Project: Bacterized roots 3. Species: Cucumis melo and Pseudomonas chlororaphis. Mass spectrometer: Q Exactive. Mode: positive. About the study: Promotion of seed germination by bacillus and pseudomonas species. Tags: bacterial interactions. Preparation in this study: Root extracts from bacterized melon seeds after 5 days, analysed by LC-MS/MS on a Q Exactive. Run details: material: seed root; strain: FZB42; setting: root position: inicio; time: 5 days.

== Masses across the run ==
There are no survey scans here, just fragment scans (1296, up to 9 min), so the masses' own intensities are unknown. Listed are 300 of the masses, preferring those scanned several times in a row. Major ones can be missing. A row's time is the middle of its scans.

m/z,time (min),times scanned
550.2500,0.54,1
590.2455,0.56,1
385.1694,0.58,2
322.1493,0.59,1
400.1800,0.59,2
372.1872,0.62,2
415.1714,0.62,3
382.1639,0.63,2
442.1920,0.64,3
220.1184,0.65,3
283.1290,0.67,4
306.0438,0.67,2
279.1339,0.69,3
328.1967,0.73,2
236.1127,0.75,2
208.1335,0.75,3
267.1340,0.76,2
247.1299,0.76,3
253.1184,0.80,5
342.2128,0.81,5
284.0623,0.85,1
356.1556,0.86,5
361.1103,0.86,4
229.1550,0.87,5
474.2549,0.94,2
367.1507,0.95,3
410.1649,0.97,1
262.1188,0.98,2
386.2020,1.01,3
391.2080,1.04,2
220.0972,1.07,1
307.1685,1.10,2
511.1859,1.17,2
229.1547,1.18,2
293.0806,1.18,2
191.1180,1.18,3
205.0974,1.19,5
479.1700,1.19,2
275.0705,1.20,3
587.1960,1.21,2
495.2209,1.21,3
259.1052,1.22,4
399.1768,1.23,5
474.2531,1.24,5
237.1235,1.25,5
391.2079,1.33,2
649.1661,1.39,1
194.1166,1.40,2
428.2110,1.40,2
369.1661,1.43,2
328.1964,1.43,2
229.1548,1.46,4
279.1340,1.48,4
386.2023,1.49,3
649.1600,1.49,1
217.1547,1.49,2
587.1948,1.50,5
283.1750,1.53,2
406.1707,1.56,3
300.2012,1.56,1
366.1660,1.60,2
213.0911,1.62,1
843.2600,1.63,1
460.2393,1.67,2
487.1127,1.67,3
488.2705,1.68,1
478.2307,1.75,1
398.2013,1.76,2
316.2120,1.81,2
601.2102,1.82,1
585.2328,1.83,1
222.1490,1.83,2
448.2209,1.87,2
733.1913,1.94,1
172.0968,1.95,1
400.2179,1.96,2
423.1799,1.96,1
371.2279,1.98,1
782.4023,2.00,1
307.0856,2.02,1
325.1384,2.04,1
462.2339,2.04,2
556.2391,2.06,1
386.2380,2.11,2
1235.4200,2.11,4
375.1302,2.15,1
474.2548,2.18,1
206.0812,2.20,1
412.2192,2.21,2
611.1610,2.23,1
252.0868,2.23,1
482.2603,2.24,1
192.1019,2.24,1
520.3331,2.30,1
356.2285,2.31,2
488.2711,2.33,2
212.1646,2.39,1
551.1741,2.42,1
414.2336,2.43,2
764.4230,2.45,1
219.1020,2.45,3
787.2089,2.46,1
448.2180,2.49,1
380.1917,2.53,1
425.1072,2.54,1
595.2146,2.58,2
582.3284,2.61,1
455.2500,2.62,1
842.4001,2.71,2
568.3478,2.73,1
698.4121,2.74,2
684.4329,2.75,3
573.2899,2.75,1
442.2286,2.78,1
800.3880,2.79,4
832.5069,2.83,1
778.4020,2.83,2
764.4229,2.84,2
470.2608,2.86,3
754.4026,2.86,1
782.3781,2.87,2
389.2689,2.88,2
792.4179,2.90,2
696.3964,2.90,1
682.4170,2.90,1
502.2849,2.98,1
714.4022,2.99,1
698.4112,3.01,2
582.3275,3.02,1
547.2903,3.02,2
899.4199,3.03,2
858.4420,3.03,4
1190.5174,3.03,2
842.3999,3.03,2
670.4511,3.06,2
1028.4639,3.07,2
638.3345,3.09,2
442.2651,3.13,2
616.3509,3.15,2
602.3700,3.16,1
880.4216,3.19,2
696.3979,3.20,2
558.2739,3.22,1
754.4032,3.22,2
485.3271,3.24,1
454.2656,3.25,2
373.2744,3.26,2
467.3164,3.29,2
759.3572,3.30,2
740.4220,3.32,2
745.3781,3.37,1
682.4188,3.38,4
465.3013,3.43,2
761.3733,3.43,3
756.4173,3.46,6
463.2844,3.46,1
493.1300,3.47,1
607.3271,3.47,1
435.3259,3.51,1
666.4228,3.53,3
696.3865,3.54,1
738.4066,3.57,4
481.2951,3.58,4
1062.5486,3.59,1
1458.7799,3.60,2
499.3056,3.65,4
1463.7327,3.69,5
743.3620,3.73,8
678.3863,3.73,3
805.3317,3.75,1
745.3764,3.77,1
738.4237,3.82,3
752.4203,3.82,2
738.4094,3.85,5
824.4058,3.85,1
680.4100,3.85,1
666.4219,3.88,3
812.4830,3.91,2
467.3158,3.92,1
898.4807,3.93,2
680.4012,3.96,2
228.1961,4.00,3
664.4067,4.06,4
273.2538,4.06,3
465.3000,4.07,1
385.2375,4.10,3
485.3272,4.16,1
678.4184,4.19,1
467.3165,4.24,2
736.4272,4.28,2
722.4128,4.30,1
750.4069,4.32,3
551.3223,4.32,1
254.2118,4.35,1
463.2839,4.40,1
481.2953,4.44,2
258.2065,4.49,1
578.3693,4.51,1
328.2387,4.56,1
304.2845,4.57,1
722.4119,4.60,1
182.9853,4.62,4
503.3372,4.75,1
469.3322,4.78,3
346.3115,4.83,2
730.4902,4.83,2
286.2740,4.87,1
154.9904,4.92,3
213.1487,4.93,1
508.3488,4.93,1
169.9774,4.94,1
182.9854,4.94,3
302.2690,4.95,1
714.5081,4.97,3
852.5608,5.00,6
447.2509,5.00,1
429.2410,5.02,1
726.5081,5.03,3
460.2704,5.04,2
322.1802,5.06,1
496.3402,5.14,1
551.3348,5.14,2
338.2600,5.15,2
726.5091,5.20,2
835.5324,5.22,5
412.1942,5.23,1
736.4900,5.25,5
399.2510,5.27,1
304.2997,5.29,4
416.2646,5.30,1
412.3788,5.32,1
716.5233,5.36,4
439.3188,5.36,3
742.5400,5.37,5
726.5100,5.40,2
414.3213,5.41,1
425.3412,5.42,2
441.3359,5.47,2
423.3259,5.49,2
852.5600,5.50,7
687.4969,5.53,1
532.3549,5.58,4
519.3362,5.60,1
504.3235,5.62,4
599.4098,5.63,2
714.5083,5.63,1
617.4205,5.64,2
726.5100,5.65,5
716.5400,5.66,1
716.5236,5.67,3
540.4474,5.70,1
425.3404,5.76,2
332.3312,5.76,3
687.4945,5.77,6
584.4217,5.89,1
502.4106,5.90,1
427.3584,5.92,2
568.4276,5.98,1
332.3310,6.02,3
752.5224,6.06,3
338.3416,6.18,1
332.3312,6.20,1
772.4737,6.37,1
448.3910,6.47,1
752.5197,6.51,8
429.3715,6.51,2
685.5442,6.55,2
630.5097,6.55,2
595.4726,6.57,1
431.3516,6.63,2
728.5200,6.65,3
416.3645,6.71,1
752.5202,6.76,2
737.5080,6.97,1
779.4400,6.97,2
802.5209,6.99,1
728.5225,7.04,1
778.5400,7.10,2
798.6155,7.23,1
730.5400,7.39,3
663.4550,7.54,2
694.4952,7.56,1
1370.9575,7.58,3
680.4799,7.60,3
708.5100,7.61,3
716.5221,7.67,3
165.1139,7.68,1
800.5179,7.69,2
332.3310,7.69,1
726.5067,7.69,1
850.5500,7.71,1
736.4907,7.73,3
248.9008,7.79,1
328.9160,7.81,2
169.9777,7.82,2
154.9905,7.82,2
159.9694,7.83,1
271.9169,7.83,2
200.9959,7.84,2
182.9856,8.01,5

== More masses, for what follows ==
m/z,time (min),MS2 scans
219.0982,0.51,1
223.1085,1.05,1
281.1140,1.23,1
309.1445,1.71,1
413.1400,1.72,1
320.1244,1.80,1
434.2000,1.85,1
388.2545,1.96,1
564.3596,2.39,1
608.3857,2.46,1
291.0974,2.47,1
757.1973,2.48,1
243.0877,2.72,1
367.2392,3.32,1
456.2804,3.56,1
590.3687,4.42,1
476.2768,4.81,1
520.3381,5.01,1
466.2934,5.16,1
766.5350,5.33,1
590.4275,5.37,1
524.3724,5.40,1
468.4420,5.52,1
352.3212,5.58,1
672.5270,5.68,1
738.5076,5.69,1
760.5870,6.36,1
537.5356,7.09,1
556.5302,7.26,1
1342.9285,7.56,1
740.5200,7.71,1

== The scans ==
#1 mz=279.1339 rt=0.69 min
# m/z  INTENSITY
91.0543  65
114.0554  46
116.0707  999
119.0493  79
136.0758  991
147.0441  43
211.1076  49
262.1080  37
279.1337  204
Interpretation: [M+H]+ of tyrosyl-proline (C14H18N2O4); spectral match. NC(Cc1ccc(O)cc1)C(=O)N1CCCC1C(=O)O.
Fragment ions:
  279.1337: C14H19N2O4+ (precursor)
  262.1080: C14H16NO4+ loss of NH3
  147.0441: C9H7O2+
  136.0758: C8H10NO+ tyrosine immonium
  119.0493: C8H7O+
  116.0707: C5H10NO2+
  114.0554: C5H8NO2+
  91.0543: C7H7+ benzyl/tropylium

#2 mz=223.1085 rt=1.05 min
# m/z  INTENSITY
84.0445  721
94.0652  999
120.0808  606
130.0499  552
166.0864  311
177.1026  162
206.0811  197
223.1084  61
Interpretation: Tentatively H-glu(anilide)-oh, NC(CCC(=O)Nc1ccccc1)C(=O)O (C11H14N2O3, [M+H]+). Confidence 0.68. Likely class: Carboxylic acids and derivatives.
Possible structures for C11H14N2O3 [M+H]+ (probability):
  H-glu(anilide)-oh, NC(CCC(=O)Nc1ccccc1)C(=O)O, p=0.68
  not listed, p=0.32
Fragment ions:
  223.1084: C11H15N2O3+ (precursor)
  206.0811: C11H12NO3+ loss of NH3
  177.1026: C10H13N2O+ loss of CH2O2
  166.0864: C9H12NO2+ loss of C2H3NO
  130.0499: C5H8NO3+ loss of C6H7N
  120.0808: C8H10N+
  94.0652: C6H8N+
  84.0445: C4H6NO+

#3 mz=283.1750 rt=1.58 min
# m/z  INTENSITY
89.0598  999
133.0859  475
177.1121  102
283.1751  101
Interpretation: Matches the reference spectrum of Hexaethylene glycol. Formula C12H26O7, ion [M+H]+, structure OCCOCCOCCOCCOCCOCCO. Stereochemistry is not determined.
Fragment ions:
  283.1751: C12H27O7+ (precursor)
  177.1121: C8H17O4+
  133.0859: C6H13O3+
  89.0598: C4H9O2+

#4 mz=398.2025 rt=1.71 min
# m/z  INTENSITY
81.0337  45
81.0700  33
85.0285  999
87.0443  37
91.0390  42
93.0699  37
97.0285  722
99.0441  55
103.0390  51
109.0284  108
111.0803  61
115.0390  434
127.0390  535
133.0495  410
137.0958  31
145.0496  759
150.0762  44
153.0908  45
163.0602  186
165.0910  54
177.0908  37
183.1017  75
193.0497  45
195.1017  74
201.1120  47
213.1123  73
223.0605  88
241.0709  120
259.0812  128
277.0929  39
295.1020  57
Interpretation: Tentatively C=C(C)CCOC1OC(COC2OCC(O)C(O)C2O)C(O)C(O)C1O or a related isomer (C16H28O10, [M+NH4]+). Confidence 0.52.
Possible structures for C16H28O10 [M+NH4]+ (probability):
  C=C(C)CCOC1OC(COC2OCC(O)C(O)C2O)C(O)C(O)C1O, p=0.08
  C=C(C)CCOC1OC(COC2OC(CO)C(O)C2O)C(O)C(O)C1O, p=0.05
  CCC=CCOC1OC(COC2OCC(O)C(O)C2O)C(O)C(O)C1O, p=0.05
  not listed, p=0.82
Fragment ions:
  295.1020: C11H19O9+
  213.1123: C11H17O4+
  201.1120: C10H17O4+
  195.1017: C11H15O3+
  193.0497: C10H9O4+
  183.1017: C10H15O3+
  165.0910: C10H13O2+
  163.0602: C6H11O5+
  153.0908: C9H13O2+
  150.0762: C5H12NO4+
  145.0496: C6H9O4+
  133.0495: C5H9O4+
  127.0390: C6H7O3+
  115.0390: C5H7O3+
  111.0803: C7H11O+
  109.0284: C6H5O2+
  103.0390: C4H7O3+
  99.0441: C5H7O2+
  97.0285: C5H5O2+
  91.0390: C3H7O3+
  85.0285: C4H5O2+
  81.0337: C5H5O+

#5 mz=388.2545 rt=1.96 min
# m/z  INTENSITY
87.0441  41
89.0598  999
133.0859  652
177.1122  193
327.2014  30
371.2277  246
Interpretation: [M+NH4]+ of C16H34O9: Octaethylene glycol, OCCOCCOCCOCCOCCOCCOCCOCCO. Confidence 0.91. Likely class: Organooxygen compounds.
Possible structures for C16H34O9 [M+NH4]+ (probability):
  Octaethylene glycol, OCCOCCOCCOCCOCCOCCOCCOCCO, p=0.91
  not listed, p=0.09
Fragment ions:
  371.2277: C16H35O9+ loss of NH3
  177.1122: C8H17O4+
  133.0859: C6H13O3+
  89.0598: C4H9O2+
  87.0441: C4H7O2+

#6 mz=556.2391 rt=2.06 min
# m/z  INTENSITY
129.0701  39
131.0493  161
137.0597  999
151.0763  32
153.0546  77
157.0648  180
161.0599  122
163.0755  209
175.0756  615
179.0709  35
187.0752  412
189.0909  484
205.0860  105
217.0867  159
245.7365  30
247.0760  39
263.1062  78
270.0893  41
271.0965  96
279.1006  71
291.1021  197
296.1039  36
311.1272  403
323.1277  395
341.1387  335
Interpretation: Level 2: C26H34O12 | [M+NH4]+ | COc1cc(C(O)C2COC(c3ccc(OC4OC(CO)C(O)C(O)C4O)c(OC)c3)C2CO)ccc1O Isomers are not excluded.
Fragment ions:
  291.1021: C19H15O3+
  279.1006: C18H15O3+
  271.0965: C16H15O4+
  217.0867: C13H13O3+
  205.0860: C12H13O3+
  189.0909: C12H13O2+
  187.0752: C12H11O2+
  175.0756: C11H11O2+
  163.0755: C10H11O2+
  157.0648: C11H9O+
  153.0546: C8H9O3+
  137.0597: C8H9O2+

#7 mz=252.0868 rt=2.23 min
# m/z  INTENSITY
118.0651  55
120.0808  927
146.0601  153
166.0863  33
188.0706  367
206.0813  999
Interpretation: [M+H]+ of C12H13NO5, probably n-carboxyacetyl-d-phenylalanine, O=C(O)CC(=O)NC(Cc1ccccc1)C(=O)O. Confidence 0.75.
Possible structures for C12H13NO5 [M+H]+ (probability):
  n-carboxyacetyl-d-phenylalanine, O=C(O)CC(=O)NC(Cc1ccccc1)C(=O)O, p=0.75
  not listed, p=0.25
Fragment ions:
  206.0813: C11H12NO3+ loss of CH2O2
  188.0706: C11H10NO2+ loss of CH2O2 + H2O
  146.0601: C9H8NO+
  120.0808: C8H10N+ phenylalanine immonium
  118.0651: C8H8N+

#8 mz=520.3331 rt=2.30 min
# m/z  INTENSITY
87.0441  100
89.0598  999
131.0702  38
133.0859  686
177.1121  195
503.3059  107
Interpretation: C22H46O12, seen as [M+NH4]+. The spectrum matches undecaethylene glycol, OCCOCCOCCOCCOCCOCCOCCOCCOCCOCCOCCO (MSI level 2).
Fragment ions:
  503.3059: C22H47O12+ loss of NH3
  177.1121: C8H17O4+
  133.0859: C6H13O3+
  131.0702: C6H11O3+
  89.0598: C4H9O2+
  87.0441: C4H7O2+

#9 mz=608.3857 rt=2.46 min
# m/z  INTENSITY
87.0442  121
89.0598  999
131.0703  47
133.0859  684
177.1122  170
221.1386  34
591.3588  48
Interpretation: C26H54O14, [M+NH4]+: HO-PEG13-OH or an isomer (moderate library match). OCCOCCOCCOCCOCCOCCOCCOCCOCCOCCOCCOCCOCCO.
Fragment ions:
  221.1386: C10H21O5+
  177.1122: C8H17O4+
  133.0859: C6H13O3+
  89.0598: C4H9O2+
  87.0442: C4H7O2+

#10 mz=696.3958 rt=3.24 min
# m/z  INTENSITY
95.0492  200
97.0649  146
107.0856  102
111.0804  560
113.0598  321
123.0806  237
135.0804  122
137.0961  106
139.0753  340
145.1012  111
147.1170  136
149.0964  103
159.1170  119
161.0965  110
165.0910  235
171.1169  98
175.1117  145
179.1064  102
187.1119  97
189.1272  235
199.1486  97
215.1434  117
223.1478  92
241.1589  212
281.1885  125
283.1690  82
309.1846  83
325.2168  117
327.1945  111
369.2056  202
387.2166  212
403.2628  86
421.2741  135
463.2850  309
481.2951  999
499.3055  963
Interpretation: Tentative: arvenin III (C36H54O12, [M+NH4]+), CC(C)(O)C=CC(=O)C(C)(O)C1C(O)CC2(C)C3CC=C4C(CC(OC5OC(CO)C(O)C(O)C5O)C(=O)C4(C)C)C3(C)C(=O)CC12C, or a close isomer.
Fragment ions:
  499.3055: C30H43O6+
  387.2166: C23H31O5+
  369.2056: C23H29O4+
  241.1589: C17H21O+
  223.1478: C17H19+
  199.1486: C15H19+
  189.1272: C13H17O+
  187.1119: C13H15O+
  175.1117: C12H15O+
  171.1169: C13H15+
  161.0965: C11H13O+
  159.1170: C12H15+
  149.0964: C10H13O+
  147.1170: C11H15+
  145.1012: C11H13+
  139.0753: C8H11O2+
  137.0961: C9H13O+
  135.0804: C9H11O+
  123.0806: C8H11O+
  113.0598: C6H9O2+
  111.0804: C7H11O+
  107.0856: C8H11+
  97.0649: C6H9O+
  95.0492: C6H7O+

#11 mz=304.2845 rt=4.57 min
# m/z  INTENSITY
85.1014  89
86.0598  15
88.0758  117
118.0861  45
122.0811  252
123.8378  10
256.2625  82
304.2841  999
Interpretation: Tentatively N,N-bis(2-hydroxyethyl)tridecan-1-amine oxide, CCCCCCCCCCCCC[N+]([O-])(CCO)CCO or a related isomer (C17H37NO3, [M+H]+). Confidence 0.65.
Fragment ions:
  304.2841: C17H38NO3+ (precursor)
  256.2625: C16H34NO+ loss of CH4O2
  122.0811: C4H12NO3+
  118.0861: C5H12NO2+
  88.0758: C4H10NO+
  86.0598: C4H8NO+
  85.1014: C6H13+

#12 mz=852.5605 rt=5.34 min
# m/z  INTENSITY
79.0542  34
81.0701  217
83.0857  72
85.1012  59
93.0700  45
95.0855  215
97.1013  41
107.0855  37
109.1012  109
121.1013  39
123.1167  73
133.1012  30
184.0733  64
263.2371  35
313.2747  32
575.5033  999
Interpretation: [M+NH4]+ of PI 34:2, C43H79O13P (rule-based lipid annotation).
Fragment ions:
  575.5033: C37H67O4+
  123.1167: C9H15+
  109.1012: C8H13+
  97.1013: C7H13+
  95.0855: C7H11+
  93.0700: C7H9+
  85.1012: C6H13+
  83.0857: C6H11+
  81.0701: C6H9+

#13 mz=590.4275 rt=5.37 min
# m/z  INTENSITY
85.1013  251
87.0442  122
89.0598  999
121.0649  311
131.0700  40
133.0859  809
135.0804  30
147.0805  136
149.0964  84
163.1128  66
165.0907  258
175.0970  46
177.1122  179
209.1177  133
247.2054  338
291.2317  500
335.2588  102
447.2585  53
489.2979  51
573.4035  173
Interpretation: Tentatively CCCCCCCCCc1ccc(OCCOCCOCCOCCOCCOCCOCCOCCO)cc1 or a related isomer (C31H56O9, [M+NH4]+). Confidence 0.52.
Possible structures for C31H56O9 [M+NH4]+ (probability):
  CCCCCCCCCc1ccc(OCCOCCOCCOCCOCCOCCOCCOCCO)cc1, p=0.30
  CCCCCCC(C)(C)c1ccc(OCCOCCOCCOCCOCCOCCOCCOCCO)cc1, p=0.20
  not listed, p=0.50
Fragment ions:
  447.2585: C22H39O9+
  291.2317: C19H31O2+
  247.2054: C17H27O+
  209.1177: C12H17O3+
  175.0970: C8H15O4+
  165.0907: C10H13O2+
  149.0964: C10H13O+
  147.0805: C10H11O+
  121.0649: C8H9O+
  87.0442: C4H7O2+
  85.1013: C6H13+

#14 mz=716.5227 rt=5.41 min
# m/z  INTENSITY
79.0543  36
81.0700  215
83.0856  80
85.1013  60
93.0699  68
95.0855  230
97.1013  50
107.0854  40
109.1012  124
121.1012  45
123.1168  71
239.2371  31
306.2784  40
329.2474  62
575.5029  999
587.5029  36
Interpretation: phosphatidylethanolamine; PE 34:2; C39H74NO8P; [M+H]+. Sum composition; the individual chains are not resolved.
Fragment ions:
  575.5029: C37H67O4+
  329.2474: C22H33O2+
  123.1168: C9H15+
  121.1012: C9H13+
  109.1012: C8H13+
  97.1013: C7H13+
  95.0855: C7H11+
  93.0699: C7H9+
  85.1013: C6H13+
  83.0856: C6H11+
  81.0700: C6H9+

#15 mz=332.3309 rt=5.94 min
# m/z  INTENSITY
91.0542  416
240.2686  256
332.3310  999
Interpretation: Tentatively Benzyl-dimethyl-tetradecylammonium, CCCCCCCCCCCCCC[N+](C)(C)Cc1ccccc1 or a related isomer (C23H42N, [M]+). Confidence 0.63. Likely class: Benzene and substituted derivatives.
Fragment ions:
  332.3310: C23H42N+ (precursor)
  240.2686: C16H34N+ loss of C7H8
  91.0542: C7H7+

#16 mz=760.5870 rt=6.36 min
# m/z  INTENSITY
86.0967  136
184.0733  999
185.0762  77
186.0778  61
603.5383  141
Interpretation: Fragments are those of a phosphatidylcholine. Mass fits PC 34:1, C42H82NO8P, as [M+H]+.
Fragment ions:
  184.0733: C5H15NO4P+
  86.0967: C5H12N+

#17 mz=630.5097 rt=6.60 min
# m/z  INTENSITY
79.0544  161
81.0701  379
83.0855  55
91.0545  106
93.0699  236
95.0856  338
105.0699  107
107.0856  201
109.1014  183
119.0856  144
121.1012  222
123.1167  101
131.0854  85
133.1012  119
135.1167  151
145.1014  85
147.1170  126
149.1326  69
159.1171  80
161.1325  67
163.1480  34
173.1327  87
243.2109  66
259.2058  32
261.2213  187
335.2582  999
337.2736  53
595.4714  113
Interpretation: Fragments are those of a diacylglycerol. Mass fits DG 18:3_18:3, C39H64O5, as [M+NH4]+. Double-bond positions are not determined.
Fragment ions:
  595.4714: C39H63O4+ loss of H2O + NH3
  337.2736: C21H37O3+
  335.2582: C21H35O3+
  261.2213: C18H29O+
  243.2109: C18H27+
  173.1327: C13H17+
  161.1325: C12H17+
  159.1171: C12H15+
  149.1326: C11H17+
  147.1170: C11H15+
  145.1014: C11H13+
  135.1167: C10H15+
  133.1012: C10H13+
  131.0854: C10H11+
  123.1167: C9H15+
  121.1012: C9H13+
  119.0856: C9H11+
  109.1014: C8H13+
  107.0856: C8H11+
  105.0699: C8H9+
  95.0856: C7H11+
  93.0699: C7H9+
  91.0545: C7H7+
  83.0855: C6H11+
  81.0701: C6H9+
  79.0544: C6H7+

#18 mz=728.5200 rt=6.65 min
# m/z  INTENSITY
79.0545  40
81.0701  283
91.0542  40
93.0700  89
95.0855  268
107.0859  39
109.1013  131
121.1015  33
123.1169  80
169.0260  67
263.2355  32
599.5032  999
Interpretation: Likely CCCCCC=CCC=CCCCCCCCC(=O)OCC(COP(=O)(O)OC)OC(=O)CCCCCCCC=CCC=CCCCCC or a close isomer (C40H71O8P, [M+NH4]+). Confidence 0.74.
Fragment ions:
  599.5032: C39H67O4+
  169.0260: C4H10O5P+
  123.1169: C9H15+
  109.1013: C8H13+
  95.0855: C7H11+
  93.0700: C7H9+
  81.0701: C6H9+

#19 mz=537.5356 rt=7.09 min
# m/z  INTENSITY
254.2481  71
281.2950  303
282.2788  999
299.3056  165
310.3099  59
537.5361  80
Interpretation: Tentatively N-[2-(hexadecanoylamino)ethyl]hexadecanamide, CCCCCCCCCCCCCCCC(=O)NCCNC(=O)CCCCCCCCCCCCCCC or a related isomer (C34H68N2O2, [M+H]+). Confidence 0.57.
Fragment ions:
  537.5361: C34H69N2O2+ (precursor)
  310.3099: C20H40NO+
  299.3056: C18H39N2O+
  282.2788: C18H36NO+
  281.2950: C18H37N2+
  254.2481: C16H32NO+

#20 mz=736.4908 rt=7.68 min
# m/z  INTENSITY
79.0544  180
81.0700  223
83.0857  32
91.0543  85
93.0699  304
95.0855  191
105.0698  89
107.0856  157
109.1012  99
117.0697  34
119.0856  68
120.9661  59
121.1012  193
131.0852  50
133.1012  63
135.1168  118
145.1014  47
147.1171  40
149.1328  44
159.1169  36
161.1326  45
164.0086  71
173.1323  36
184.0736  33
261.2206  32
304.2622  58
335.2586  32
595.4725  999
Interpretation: Fragments are those of a phosphatidylethanolamine. Mass fits PE 36:6, C41H70NO8P, as [M+H]+.
Fragment ions:
  595.4725: C39H63O4+
  304.2622: C20H34NO+
  161.1326: C12H17+
  149.1328: C11H17+
  147.1171: C11H15+
  145.1014: C11H13+
  135.1168: C10H15+
  133.1012: C10H13+
  131.0852: C10H11+
  121.1012: C9H13+
  119.0856: C9H11+
  109.1012: C8H13+
  107.0856: C8H11+
  105.0698: C8H9+
  95.0855: C7H11+
  93.0699: C7H9+
  91.0543: C7H7+
  81.0700: C6H9+
  79.0544: C6H7+

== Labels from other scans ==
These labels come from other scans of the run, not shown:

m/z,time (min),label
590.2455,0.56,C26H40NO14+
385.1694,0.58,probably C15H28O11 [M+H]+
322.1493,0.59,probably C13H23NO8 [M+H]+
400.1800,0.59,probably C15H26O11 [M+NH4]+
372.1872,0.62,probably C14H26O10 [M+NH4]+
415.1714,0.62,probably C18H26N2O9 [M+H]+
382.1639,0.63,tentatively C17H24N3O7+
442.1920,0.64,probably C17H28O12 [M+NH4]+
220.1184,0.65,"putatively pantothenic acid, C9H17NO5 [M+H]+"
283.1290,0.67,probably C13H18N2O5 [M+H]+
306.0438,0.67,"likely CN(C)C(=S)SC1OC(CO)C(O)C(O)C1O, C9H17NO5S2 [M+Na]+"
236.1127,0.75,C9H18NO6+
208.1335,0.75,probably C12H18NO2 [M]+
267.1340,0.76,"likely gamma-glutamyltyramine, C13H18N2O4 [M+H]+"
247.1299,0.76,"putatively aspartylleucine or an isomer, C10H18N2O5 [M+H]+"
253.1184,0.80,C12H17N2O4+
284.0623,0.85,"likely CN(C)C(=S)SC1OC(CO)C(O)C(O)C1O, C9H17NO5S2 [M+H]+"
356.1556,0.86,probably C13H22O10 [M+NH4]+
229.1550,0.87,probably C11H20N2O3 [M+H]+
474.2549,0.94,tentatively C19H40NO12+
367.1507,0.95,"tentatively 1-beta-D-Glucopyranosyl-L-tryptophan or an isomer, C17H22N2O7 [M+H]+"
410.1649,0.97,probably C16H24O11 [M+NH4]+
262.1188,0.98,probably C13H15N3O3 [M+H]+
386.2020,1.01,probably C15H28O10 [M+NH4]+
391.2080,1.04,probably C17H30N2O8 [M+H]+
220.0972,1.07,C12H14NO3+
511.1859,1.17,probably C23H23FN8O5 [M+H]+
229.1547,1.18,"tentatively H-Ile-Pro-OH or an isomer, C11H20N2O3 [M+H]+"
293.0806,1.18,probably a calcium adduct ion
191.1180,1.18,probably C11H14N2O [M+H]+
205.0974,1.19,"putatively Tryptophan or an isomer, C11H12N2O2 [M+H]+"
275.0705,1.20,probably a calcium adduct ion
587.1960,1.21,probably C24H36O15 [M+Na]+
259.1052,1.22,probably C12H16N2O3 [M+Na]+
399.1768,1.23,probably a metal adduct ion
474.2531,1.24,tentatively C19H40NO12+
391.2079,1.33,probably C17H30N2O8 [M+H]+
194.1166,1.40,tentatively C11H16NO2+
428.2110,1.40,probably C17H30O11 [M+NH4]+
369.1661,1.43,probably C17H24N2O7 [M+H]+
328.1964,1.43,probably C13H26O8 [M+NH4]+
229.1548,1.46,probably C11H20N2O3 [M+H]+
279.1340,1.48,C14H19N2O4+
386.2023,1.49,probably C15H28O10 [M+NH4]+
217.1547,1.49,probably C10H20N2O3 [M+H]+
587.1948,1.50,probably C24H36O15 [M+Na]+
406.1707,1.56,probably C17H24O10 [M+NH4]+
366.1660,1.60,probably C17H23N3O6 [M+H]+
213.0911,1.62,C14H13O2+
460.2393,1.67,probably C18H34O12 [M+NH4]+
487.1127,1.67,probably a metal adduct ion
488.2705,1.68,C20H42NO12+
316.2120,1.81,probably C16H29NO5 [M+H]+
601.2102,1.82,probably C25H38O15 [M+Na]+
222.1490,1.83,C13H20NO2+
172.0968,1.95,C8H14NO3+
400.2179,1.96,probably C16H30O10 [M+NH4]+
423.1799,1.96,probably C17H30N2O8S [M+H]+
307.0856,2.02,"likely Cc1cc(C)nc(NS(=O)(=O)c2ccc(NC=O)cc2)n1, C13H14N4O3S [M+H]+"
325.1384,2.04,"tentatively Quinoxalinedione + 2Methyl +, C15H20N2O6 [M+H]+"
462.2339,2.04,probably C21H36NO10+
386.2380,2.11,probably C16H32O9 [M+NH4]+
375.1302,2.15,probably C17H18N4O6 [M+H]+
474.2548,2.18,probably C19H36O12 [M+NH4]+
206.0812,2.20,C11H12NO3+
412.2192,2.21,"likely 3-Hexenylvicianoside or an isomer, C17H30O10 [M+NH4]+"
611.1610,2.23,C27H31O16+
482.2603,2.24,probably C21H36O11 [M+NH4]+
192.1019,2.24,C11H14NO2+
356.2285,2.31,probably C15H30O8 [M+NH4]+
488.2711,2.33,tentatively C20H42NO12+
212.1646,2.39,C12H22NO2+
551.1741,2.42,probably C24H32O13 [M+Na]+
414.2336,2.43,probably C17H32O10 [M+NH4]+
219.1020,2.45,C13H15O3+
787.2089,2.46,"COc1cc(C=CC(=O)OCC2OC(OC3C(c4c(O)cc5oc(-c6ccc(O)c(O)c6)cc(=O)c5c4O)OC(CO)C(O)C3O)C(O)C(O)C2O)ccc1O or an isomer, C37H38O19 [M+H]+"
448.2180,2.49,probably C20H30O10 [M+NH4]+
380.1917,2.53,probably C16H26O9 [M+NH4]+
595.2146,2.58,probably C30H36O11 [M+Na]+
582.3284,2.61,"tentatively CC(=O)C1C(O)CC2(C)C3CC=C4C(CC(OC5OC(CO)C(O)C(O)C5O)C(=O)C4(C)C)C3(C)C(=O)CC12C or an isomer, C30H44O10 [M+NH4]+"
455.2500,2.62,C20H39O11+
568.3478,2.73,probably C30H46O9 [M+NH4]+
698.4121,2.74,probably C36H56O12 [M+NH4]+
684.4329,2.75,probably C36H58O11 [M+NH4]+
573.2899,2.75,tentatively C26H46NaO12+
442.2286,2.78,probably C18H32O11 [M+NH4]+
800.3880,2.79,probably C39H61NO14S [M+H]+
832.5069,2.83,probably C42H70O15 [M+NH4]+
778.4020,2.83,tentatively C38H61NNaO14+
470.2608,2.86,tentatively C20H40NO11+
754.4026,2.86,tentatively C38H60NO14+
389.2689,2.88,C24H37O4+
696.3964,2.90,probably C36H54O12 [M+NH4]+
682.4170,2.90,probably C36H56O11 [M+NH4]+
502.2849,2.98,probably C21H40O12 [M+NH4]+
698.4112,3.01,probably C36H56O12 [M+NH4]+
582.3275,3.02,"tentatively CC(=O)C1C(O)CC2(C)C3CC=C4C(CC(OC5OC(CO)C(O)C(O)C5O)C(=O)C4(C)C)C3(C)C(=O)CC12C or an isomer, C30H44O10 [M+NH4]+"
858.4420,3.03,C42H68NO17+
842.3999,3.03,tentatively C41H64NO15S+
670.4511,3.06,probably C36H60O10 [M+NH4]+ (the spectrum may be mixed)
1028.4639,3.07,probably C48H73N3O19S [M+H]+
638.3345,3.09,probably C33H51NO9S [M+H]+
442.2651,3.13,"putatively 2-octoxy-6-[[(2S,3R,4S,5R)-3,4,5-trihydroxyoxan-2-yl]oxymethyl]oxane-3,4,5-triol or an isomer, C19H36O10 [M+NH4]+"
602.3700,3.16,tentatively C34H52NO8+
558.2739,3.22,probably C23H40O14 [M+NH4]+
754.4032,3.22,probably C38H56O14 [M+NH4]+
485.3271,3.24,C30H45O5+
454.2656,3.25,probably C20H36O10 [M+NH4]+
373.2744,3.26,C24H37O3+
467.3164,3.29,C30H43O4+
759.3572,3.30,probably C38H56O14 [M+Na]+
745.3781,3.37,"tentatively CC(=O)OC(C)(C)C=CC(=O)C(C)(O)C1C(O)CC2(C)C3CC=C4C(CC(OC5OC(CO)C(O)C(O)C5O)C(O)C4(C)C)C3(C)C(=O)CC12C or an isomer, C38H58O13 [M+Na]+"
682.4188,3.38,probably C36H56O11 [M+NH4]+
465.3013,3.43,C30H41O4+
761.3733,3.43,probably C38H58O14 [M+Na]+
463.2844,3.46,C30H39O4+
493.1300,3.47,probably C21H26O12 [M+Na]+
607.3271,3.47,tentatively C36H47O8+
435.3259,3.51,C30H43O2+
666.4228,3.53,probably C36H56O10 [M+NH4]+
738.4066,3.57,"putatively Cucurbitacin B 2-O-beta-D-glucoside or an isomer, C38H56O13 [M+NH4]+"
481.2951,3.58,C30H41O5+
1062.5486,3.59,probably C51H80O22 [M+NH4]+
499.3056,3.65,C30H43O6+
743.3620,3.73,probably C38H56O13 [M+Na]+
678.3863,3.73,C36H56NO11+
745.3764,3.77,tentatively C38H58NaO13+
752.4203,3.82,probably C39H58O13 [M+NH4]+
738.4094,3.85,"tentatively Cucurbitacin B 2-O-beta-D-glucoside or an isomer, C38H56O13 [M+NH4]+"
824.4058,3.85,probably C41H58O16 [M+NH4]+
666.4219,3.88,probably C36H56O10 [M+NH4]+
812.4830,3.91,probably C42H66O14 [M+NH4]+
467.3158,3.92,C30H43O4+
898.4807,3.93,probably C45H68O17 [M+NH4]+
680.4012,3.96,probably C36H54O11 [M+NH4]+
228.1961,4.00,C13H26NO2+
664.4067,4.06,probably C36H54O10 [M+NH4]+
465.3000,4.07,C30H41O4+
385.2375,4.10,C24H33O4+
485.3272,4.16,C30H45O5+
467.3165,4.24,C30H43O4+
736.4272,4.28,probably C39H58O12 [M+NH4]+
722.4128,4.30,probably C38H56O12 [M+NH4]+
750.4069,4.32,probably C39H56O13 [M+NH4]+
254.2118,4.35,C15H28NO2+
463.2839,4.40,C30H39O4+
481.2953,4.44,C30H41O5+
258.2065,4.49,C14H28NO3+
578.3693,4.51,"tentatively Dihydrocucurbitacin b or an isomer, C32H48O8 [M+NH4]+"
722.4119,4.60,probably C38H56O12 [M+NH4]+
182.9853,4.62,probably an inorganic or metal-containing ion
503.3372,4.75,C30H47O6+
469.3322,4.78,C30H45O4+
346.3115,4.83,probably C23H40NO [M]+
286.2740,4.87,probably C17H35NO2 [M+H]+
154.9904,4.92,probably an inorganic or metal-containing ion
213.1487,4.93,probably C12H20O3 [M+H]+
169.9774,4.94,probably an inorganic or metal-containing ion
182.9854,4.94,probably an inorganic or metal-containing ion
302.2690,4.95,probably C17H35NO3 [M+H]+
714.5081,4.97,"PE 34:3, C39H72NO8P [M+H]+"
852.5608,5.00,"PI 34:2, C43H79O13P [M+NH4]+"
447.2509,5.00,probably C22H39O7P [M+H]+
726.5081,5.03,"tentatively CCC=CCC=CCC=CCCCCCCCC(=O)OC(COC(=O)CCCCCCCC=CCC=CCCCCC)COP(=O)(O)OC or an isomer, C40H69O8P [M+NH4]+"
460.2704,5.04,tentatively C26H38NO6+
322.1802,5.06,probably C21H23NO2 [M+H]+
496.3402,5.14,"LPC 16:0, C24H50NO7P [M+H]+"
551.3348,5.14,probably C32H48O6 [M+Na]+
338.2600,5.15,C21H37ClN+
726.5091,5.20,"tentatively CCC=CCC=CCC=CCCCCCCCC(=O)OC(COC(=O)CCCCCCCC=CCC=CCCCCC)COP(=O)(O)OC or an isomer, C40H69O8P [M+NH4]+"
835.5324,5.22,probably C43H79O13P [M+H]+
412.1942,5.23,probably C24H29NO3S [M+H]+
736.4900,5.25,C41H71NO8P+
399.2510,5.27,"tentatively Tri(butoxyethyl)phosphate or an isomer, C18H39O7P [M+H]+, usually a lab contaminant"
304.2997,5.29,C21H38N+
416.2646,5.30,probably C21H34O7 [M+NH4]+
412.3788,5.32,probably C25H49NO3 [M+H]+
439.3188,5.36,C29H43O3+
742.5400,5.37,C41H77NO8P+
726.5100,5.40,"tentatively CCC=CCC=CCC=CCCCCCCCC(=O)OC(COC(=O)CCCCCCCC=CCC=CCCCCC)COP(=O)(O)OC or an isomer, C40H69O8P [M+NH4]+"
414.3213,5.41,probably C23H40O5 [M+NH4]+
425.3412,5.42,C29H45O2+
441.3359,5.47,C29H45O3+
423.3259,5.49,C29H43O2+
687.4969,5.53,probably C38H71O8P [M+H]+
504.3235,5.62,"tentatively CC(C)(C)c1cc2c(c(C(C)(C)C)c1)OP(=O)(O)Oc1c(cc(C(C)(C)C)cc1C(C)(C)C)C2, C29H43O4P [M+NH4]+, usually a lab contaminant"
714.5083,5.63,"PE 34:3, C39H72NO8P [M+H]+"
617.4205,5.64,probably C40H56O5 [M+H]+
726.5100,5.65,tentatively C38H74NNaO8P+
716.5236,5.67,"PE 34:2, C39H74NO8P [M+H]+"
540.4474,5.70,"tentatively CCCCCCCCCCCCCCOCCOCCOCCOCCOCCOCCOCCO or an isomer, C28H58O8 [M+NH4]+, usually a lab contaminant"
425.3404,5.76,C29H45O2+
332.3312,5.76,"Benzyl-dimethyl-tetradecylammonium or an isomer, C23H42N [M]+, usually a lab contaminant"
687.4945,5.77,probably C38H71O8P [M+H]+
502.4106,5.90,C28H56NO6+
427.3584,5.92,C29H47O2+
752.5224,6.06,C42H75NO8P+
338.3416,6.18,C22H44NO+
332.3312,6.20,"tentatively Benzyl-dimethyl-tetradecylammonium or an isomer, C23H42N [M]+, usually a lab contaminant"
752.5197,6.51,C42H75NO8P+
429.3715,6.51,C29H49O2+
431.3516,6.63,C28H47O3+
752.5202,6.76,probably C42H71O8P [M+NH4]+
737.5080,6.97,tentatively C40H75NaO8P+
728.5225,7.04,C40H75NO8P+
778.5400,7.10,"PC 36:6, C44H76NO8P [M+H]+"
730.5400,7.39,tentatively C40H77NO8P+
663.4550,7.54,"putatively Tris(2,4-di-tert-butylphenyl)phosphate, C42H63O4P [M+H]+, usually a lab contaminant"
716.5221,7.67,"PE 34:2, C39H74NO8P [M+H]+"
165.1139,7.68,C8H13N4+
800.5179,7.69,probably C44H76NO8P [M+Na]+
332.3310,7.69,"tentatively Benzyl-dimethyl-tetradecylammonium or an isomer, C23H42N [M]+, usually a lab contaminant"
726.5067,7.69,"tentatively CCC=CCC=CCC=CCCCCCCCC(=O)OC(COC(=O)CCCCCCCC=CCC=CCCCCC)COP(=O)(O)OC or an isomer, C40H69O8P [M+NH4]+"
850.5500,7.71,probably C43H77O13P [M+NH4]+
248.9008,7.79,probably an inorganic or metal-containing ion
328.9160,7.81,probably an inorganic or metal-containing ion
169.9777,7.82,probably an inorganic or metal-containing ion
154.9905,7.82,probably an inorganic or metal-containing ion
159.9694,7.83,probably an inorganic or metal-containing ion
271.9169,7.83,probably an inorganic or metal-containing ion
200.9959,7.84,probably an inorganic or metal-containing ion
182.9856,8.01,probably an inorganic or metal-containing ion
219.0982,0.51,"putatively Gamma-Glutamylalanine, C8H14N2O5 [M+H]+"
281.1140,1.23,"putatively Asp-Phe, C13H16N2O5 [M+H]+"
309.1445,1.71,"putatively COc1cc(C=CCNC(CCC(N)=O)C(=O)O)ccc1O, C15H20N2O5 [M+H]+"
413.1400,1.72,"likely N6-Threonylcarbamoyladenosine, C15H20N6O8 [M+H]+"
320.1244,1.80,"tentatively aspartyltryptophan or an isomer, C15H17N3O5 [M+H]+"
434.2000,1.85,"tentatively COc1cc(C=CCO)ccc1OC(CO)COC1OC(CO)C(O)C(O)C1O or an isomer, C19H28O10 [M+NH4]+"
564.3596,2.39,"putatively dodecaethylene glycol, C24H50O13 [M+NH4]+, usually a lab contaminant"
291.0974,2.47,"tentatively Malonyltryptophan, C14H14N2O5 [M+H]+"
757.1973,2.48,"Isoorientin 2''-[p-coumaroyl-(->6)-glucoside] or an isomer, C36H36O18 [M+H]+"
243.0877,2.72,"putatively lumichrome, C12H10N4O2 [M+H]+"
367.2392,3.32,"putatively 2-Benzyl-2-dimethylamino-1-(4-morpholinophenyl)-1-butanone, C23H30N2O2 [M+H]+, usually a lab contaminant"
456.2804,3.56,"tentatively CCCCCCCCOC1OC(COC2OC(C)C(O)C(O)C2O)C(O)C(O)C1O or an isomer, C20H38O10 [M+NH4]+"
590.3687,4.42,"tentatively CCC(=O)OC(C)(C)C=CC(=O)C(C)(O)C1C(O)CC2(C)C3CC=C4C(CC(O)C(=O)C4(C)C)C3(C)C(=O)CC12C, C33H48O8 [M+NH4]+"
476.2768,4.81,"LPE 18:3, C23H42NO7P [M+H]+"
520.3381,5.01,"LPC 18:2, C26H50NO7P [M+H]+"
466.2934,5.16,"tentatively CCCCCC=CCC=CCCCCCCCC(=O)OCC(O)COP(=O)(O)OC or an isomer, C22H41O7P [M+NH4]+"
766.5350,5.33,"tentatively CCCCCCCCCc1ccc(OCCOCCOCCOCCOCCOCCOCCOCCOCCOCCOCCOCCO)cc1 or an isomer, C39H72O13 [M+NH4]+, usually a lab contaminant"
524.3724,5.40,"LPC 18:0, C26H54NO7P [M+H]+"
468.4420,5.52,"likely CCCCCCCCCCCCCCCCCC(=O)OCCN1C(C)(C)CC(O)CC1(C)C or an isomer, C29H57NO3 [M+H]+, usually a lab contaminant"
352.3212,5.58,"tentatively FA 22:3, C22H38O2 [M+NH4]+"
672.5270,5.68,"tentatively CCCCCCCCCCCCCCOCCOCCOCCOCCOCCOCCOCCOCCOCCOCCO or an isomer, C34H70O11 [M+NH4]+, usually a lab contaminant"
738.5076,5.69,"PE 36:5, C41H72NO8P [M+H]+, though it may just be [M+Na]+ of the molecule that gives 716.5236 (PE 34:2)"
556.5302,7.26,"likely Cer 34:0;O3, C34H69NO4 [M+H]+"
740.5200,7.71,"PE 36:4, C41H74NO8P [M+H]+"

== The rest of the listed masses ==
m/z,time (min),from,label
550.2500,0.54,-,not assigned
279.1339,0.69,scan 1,"putatively tyrosyl-proline, C14H18N2O4 [M+H]+"
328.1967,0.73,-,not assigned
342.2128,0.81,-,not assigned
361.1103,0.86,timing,probably [M+Na]+ of the molecule that gives 356.1556 (C13H22O10)
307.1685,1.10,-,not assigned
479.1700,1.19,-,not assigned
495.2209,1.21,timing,probably [2M+Na]+ of the molecule that gives 259.1052 (C12H16N2O3)
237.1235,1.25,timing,probably [M+H]+ of the molecule that gives 259.1052 (C12H16N2O3)
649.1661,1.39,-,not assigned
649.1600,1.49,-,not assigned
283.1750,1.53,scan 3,"putatively Hexaethylene glycol, C12H26O7 [M+H]+, usually a lab contaminant"
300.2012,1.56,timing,"probably [M+NH4]+ of the molecule that gives 283.1750 (putatively Hexaethylene glycol), usually a lab contaminant"
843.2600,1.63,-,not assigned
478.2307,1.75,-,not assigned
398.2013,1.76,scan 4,"tentatively C=C(C)CCOC1OC(COC2OCC(O)C(O)C2O)C(O)C(O)C1O or an isomer, C16H28O10 [M+NH4]+"
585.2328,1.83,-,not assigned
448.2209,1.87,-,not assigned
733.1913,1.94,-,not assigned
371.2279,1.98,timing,"probably [M+H]+ of the molecule that gives 388.2545 (Octaethylene glycol), usually a lab contaminant"
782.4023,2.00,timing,probably [2M+NH4]+ of the molecule that gives 400.2179 (C16H30O10)
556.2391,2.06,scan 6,"putatively COc1cc(C(O)C2COC(c3ccc(OC4OC(CO)C(O)C(O)C4O)c(OC)c3)C2CO)ccc1O or an isomer, C26H34O12 [M+NH4]+"
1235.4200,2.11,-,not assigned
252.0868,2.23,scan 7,"likely n-carboxyacetyl-d-phenylalanine, C12H13NO5 [M+H]+"
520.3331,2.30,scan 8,"putatively undecaethylene glycol, C22H46O12 [M+NH4]+, usually a lab contaminant"
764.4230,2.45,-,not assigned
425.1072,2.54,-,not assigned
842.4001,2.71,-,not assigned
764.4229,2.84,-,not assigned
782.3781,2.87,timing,probably [M+H-H2O]+ of the molecule that gives 800.3880 (C39H61NO14S)
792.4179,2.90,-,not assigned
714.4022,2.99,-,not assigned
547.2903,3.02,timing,probably [M+H-H2O]+ of the molecule that gives 582.3275 (C30H44O10)
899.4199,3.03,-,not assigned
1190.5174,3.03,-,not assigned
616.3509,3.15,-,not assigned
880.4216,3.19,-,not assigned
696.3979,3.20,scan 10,"tentatively arvenin III or an isomer, C36H54O12 [M+NH4]+"
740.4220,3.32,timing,probably [M+NH4]+ of the molecule that gives 745.3781 (C38H58O13)
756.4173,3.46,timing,probably [M+NH4]+ of the molecule that gives 761.3733 (C38H58O14)
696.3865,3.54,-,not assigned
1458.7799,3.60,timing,probably [2M+NH4]+ of the molecule that gives 738.4066 (putatively Cucurbitacin B 2-O-beta-D-glucoside or an isomer)
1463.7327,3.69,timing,probably [2M+Na]+ of the molecule that gives 743.3620 (C38H56O13)
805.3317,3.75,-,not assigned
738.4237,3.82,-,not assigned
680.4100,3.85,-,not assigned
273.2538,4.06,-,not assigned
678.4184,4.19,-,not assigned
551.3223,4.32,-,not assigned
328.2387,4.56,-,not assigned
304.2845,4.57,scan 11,"tentatively N,N-bis(2-hydroxyethyl)tridecan-1-amine oxide or an isomer, C17H37NO3 [M+H]+, usually a lab contaminant"
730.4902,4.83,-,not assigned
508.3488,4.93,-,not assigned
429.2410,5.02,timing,probably [M+H-H2O]+ of the molecule that gives 447.2509 (C22H39O7P)
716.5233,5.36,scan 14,"PE 34:2, C39H74NO8P [M+H]+"
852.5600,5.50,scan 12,"PI 34:2, C43H79O13P [M+NH4]+"
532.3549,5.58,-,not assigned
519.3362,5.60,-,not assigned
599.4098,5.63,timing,probably [M+H-H2O]+ of the molecule that gives 617.4205 (C40H56O5)
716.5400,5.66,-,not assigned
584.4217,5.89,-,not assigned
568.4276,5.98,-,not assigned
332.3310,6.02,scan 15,"tentatively Benzyl-dimethyl-tetradecylammonium or an isomer, C23H42N [M]+, usually a lab contaminant"
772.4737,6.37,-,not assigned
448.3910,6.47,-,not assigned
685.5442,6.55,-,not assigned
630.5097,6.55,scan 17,"DG 18:3_18:3, C39H64O5 [M+NH4]+"
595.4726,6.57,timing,probably [M+H-H2O]+ of the molecule that gives 630.5097 (DG 18:3_18:3)
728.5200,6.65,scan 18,"likely CCCCCC=CCC=CCCCCCCCC(=O)OCC(COP(=O)(O)OC)OC(=O)CCCCCCCC=CCC=CCCCCC or an isomer, C40H71O8P [M+NH4]+"
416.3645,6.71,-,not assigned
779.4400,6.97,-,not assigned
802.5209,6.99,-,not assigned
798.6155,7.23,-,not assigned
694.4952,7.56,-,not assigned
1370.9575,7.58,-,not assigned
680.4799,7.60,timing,"probably [M+NH4]+ of the molecule that gives 663.4550 (putatively Tris(2,4-di-tert-butylphenyl)phosphate), usually a lab contaminant"
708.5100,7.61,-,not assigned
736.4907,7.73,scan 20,"PE 36:6, C41H70NO8P [M+H]+"
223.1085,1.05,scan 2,"tentatively H-glu(anilide)-oh, C11H14N2O3 [M+H]+"
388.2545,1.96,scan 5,"Octaethylene glycol, C16H34O9 [M+NH4]+, usually a lab contaminant"
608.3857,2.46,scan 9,"tentatively HO-PEG13-OH or an isomer, C26H54O14 [M+NH4]+, usually a lab contaminant"
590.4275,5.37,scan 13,"tentatively CCCCCCCCCc1ccc(OCCOCCOCCOCCOCCOCCOCCOCCO)cc1 or an isomer, C31H56O9 [M+NH4]+, usually a lab contaminant"
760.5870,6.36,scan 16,"PC 34:1, C42H82NO8P [M+H]+"
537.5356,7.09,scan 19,"tentatively N-[2-(hexadecanoylamino)ethyl]hexadecanamide or an isomer, C34H68N2O2 [M+H]+, usually a lab contaminant"
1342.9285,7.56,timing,"probably [2M+NH4]+ of the molecule that gives 663.4550 (putatively Tris(2,4-di-tert-butylphenyl)phosphate), usually a lab contaminant"

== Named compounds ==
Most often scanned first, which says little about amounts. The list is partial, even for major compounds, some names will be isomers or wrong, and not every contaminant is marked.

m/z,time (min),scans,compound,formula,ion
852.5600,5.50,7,PI 34:2,C43H79O13P,[M+NH4]+
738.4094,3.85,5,tentatively Cucurbitacin B 2-O-beta-D-glucoside or an isomer,C38H56O13,[M+NH4]+
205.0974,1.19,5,putatively Tryptophan or an isomer,C11H12N2O2,[M+H]+
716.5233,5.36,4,PE 34:2,C39H74NO8P,[M+H]+
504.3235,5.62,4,"tentatively CC(C)(C)c1cc2c(c(C(C)(C)C)c1)OP(=O)(O)Oc1c(cc(C(C)(C)C)cc1C(C)(C)C)C2, usually a lab contaminant",C29H43O4P,[M+NH4]+
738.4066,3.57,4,putatively Cucurbitacin B 2-O-beta-D-glucoside or an isomer,C38H56O13,[M+NH4]+
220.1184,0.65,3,putatively pantothenic acid,C9H17NO5,[M+H]+
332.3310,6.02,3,"tentatively Benzyl-dimethyl-tetradecylammonium or an isomer, usually a lab contaminant",C23H42N,[M]+
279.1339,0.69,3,putatively tyrosyl-proline,C14H18N2O4,[M+H]+
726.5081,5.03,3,tentatively CCC=CCC=CCC=CCCCCCCCC(=O)OC(COC(=O)CCCCCCCC=CCC=CCCCCC)COP(=O)(O)OC or an isomer,C40H69O8P,[M+NH4]+
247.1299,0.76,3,putatively aspartylleucine or an isomer,C10H18N2O5,[M+H]+
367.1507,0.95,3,tentatively 1-beta-D-Glucopyranosyl-L-tryptophan or an isomer,C17H22N2O7,[M+H]+
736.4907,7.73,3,PE 36:6,C41H70NO8P,[M+H]+
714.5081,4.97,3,PE 34:3,C39H72NO8P,[M+H]+
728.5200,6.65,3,likely CCCCCC=CCC=CCCCCCCCC(=O)OCC(COP(=O)(O)OC)OC(=O)CCCCCCCC=CCC=CCCCCC or an isomer,C40H71O8P,[M+NH4]+
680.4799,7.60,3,"putatively Tris(2,4-di-tert-butylphenyl)phosphate, usually a lab contaminant",C42H63O4P,probably [M+NH4]+
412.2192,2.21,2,likely 3-Hexenylvicianoside or an isomer,C17H30O10,[M+NH4]+
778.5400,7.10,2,PC 36:6,C44H76NO8P,[M+H]+
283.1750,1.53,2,"putatively Hexaethylene glycol, usually a lab contaminant",C12H26O7,[M+H]+
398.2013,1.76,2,tentatively C=C(C)CCOC1OC(COC2OCC(O)C(O)C2O)C(O)C(O)C1O or an isomer,C16H28O10,[M+NH4]+
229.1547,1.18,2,tentatively H-Ile-Pro-OH or an isomer,C11H20N2O3,[M+H]+
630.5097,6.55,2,DG 18:3_18:3,C39H64O5,[M+NH4]+
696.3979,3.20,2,tentatively arvenin III or an isomer,C36H54O12,[M+NH4]+
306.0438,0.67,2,likely CN(C)C(=S)SC1OC(CO)C(O)C(O)C1O,C9H17NO5S2,[M+Na]+
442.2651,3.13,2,"putatively 2-octoxy-6-[[(2S,3R,4S,5R)-3,4,5-trihydroxyoxan-2-yl]oxymethyl]oxane-3,4,5-triol or an isomer",C19H36O10,[M+NH4]+
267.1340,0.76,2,likely gamma-glutamyltyramine,C13H18N2O4,[M+H]+
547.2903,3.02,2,tentatively CC(=O)C1C(O)CC2(C)C3CC=C4C(CC(OC5OC(CO)C(O)C(O)C5O)C(=O)C4(C)C)C3(C)C(=O)CC12C or an isomer,C30H44O10,probably [M+H-H2O]+
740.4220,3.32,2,tentatively CC(=O)OC(C)(C)C=CC(=O)C(C)(O)C1C(O)CC2(C)C3CC=C4C(CC(OC5OC(CO)C(O)C(O)C5O)C(O)C4(C)C)C3(C)C(=O)CC12C or an isomer,C38H58O13,probably [M+NH4]+
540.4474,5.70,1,"tentatively CCCCCCCCCCCCCCOCCOCCOCCOCCOCCOCCOCCO or an isomer, usually a lab contaminant",C28H58O8,[M+NH4]+
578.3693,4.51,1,tentatively Dihydrocucurbitacin b or an isomer,C32H48O8,[M+NH4]+
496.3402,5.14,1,LPC 16:0,C24H50NO7P,[M+H]+
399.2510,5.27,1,"tentatively Tri(butoxyethyl)phosphate or an isomer, usually a lab contaminant",C18H39O7P,[M+H]+
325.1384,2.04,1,tentatively Quinoxalinedione + 2Methyl +,C15H20N2O6,[M+H]+
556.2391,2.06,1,putatively COc1cc(C(O)C2COC(c3ccc(OC4OC(CO)C(O)C(O)C4O)c(OC)c3)C2CO)ccc1O or an isomer,C26H34O12,[M+NH4]+
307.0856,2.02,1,likely Cc1cc(C)nc(NS(=O)(=O)c2ccc(NC=O)cc2)n1,C13H14N4O3S,[M+H]+
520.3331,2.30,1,"putatively undecaethylene glycol, usually a lab contaminant",C22H46O12,[M+NH4]+
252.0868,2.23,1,likely n-carboxyacetyl-d-phenylalanine,C12H13NO5,[M+H]+
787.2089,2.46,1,COc1cc(C=CC(=O)OCC2OC(OC3C(c4c(O)cc5oc(-c6ccc(O)c(O)c6)cc(=O)c5c4O)OC(CO)C(O)C3O)C(O)C(O)C2O)ccc1O or an isomer,C37H38O19,[M+H]+
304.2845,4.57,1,"tentatively N,N-bis(2-hydroxyethyl)tridecan-1-amine oxide or an isomer, usually a lab contaminant",C17H37NO3,[M+H]+
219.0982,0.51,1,putatively Gamma-Glutamylalanine,C8H14N2O5,[M+H]+
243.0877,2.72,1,putatively lumichrome,C12H10N4O2,[M+H]+
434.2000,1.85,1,tentatively COc1cc(C=CCO)ccc1OC(CO)COC1OC(CO)C(O)C(O)C1O or an isomer,C19H28O10,[M+NH4]+
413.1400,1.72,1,likely N6-Threonylcarbamoyladenosine,C15H20N6O8,[M+H]+
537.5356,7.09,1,"tentatively N-[2-(hexadecanoylamino)ethyl]hexadecanamide or an isomer, usually a lab contaminant",C34H68N2O2,[M+H]+
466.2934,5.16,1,tentatively CCCCCC=CCC=CCCCCCCCC(=O)OCC(O)COP(=O)(O)OC or an isomer,C22H41O7P,[M+NH4]+
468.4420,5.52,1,"likely CCCCCCCCCCCCCCCCCC(=O)OCCN1C(C)(C)CC(O)CC1(C)C or an isomer, usually a lab contaminant",C29H57NO3,[M+H]+
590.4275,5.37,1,"tentatively CCCCCCCCCc1ccc(OCCOCCOCCOCCOCCOCCOCCOCCO)cc1 or an isomer, usually a lab contaminant",C31H56O9,[M+NH4]+
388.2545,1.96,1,"Octaethylene glycol, usually a lab contaminant",C16H34O9,[M+NH4]+
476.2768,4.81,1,LPE 18:3,C23H42NO7P,[M+H]+
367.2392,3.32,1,"putatively 2-Benzyl-2-dimethylamino-1-(4-morpholinophenyl)-1-butanone, usually a lab contaminant",C23H30N2O2,[M+H]+
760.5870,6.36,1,PC 34:1,C42H82NO8P,[M+H]+
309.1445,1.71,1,putatively COc1cc(C=CCNC(CCC(N)=O)C(=O)O)ccc1O,C15H20N2O5,[M+H]+
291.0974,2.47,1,tentatively Malonyltryptophan,C14H14N2O5,[M+H]+
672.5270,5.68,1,"tentatively CCCCCCCCCCCCCCOCCOCCOCCOCCOCCOCCOCCOCCOCCOCCO or an isomer, usually a lab contaminant",C34H70O11,[M+NH4]+
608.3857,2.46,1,"tentatively HO-PEG13-OH or an isomer, usually a lab contaminant",C26H54O14,[M+NH4]+
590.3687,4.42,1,tentatively CCC(=O)OC(C)(C)C=CC(=O)C(C)(O)C1C(O)CC2(C)C3CC=C4C(CC(O)C(=O)C4(C)C)C3(C)C(=O)CC12C,C33H48O8,[M+NH4]+
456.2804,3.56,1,tentatively CCCCCCCCOC1OC(COC2OC(C)C(O)C(O)C2O)C(O)C(O)C1O or an isomer,C20H38O10,[M+NH4]+
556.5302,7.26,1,likely Cer 34:0;O3,C34H69NO4,[M+H]+
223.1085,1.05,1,tentatively H-glu(anilide)-oh,C11H14N2O3,[M+H]+
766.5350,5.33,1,"tentatively CCCCCCCCCc1ccc(OCCOCCOCCOCCOCCOCCOCCOCCOCCOCCOCCOCCO)cc1 or an isomer, usually a lab contaminant",C39H72O13,[M+NH4]+
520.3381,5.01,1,LPC 18:2,C26H50NO7P,[M+H]+
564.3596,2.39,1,"putatively dodecaethylene glycol, usually a lab contaminant",C24H50O13,[M+NH4]+
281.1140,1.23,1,putatively Asp-Phe,C13H16N2O5,[M+H]+
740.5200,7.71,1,PE 36:4,C41H74NO8P,[M+H]+
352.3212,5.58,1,tentatively FA 22:3,C22H38O2,[M+NH4]+
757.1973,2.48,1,Isoorientin 2''-[p-coumaroyl-(->6)-glucoside] or an isomer,C36H36O18,[M+H]+
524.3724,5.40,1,LPC 18:0,C26H54NO7P,[M+H]+
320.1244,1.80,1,tentatively aspartyltryptophan or an isomer,C15H17N3O5,[M+H]+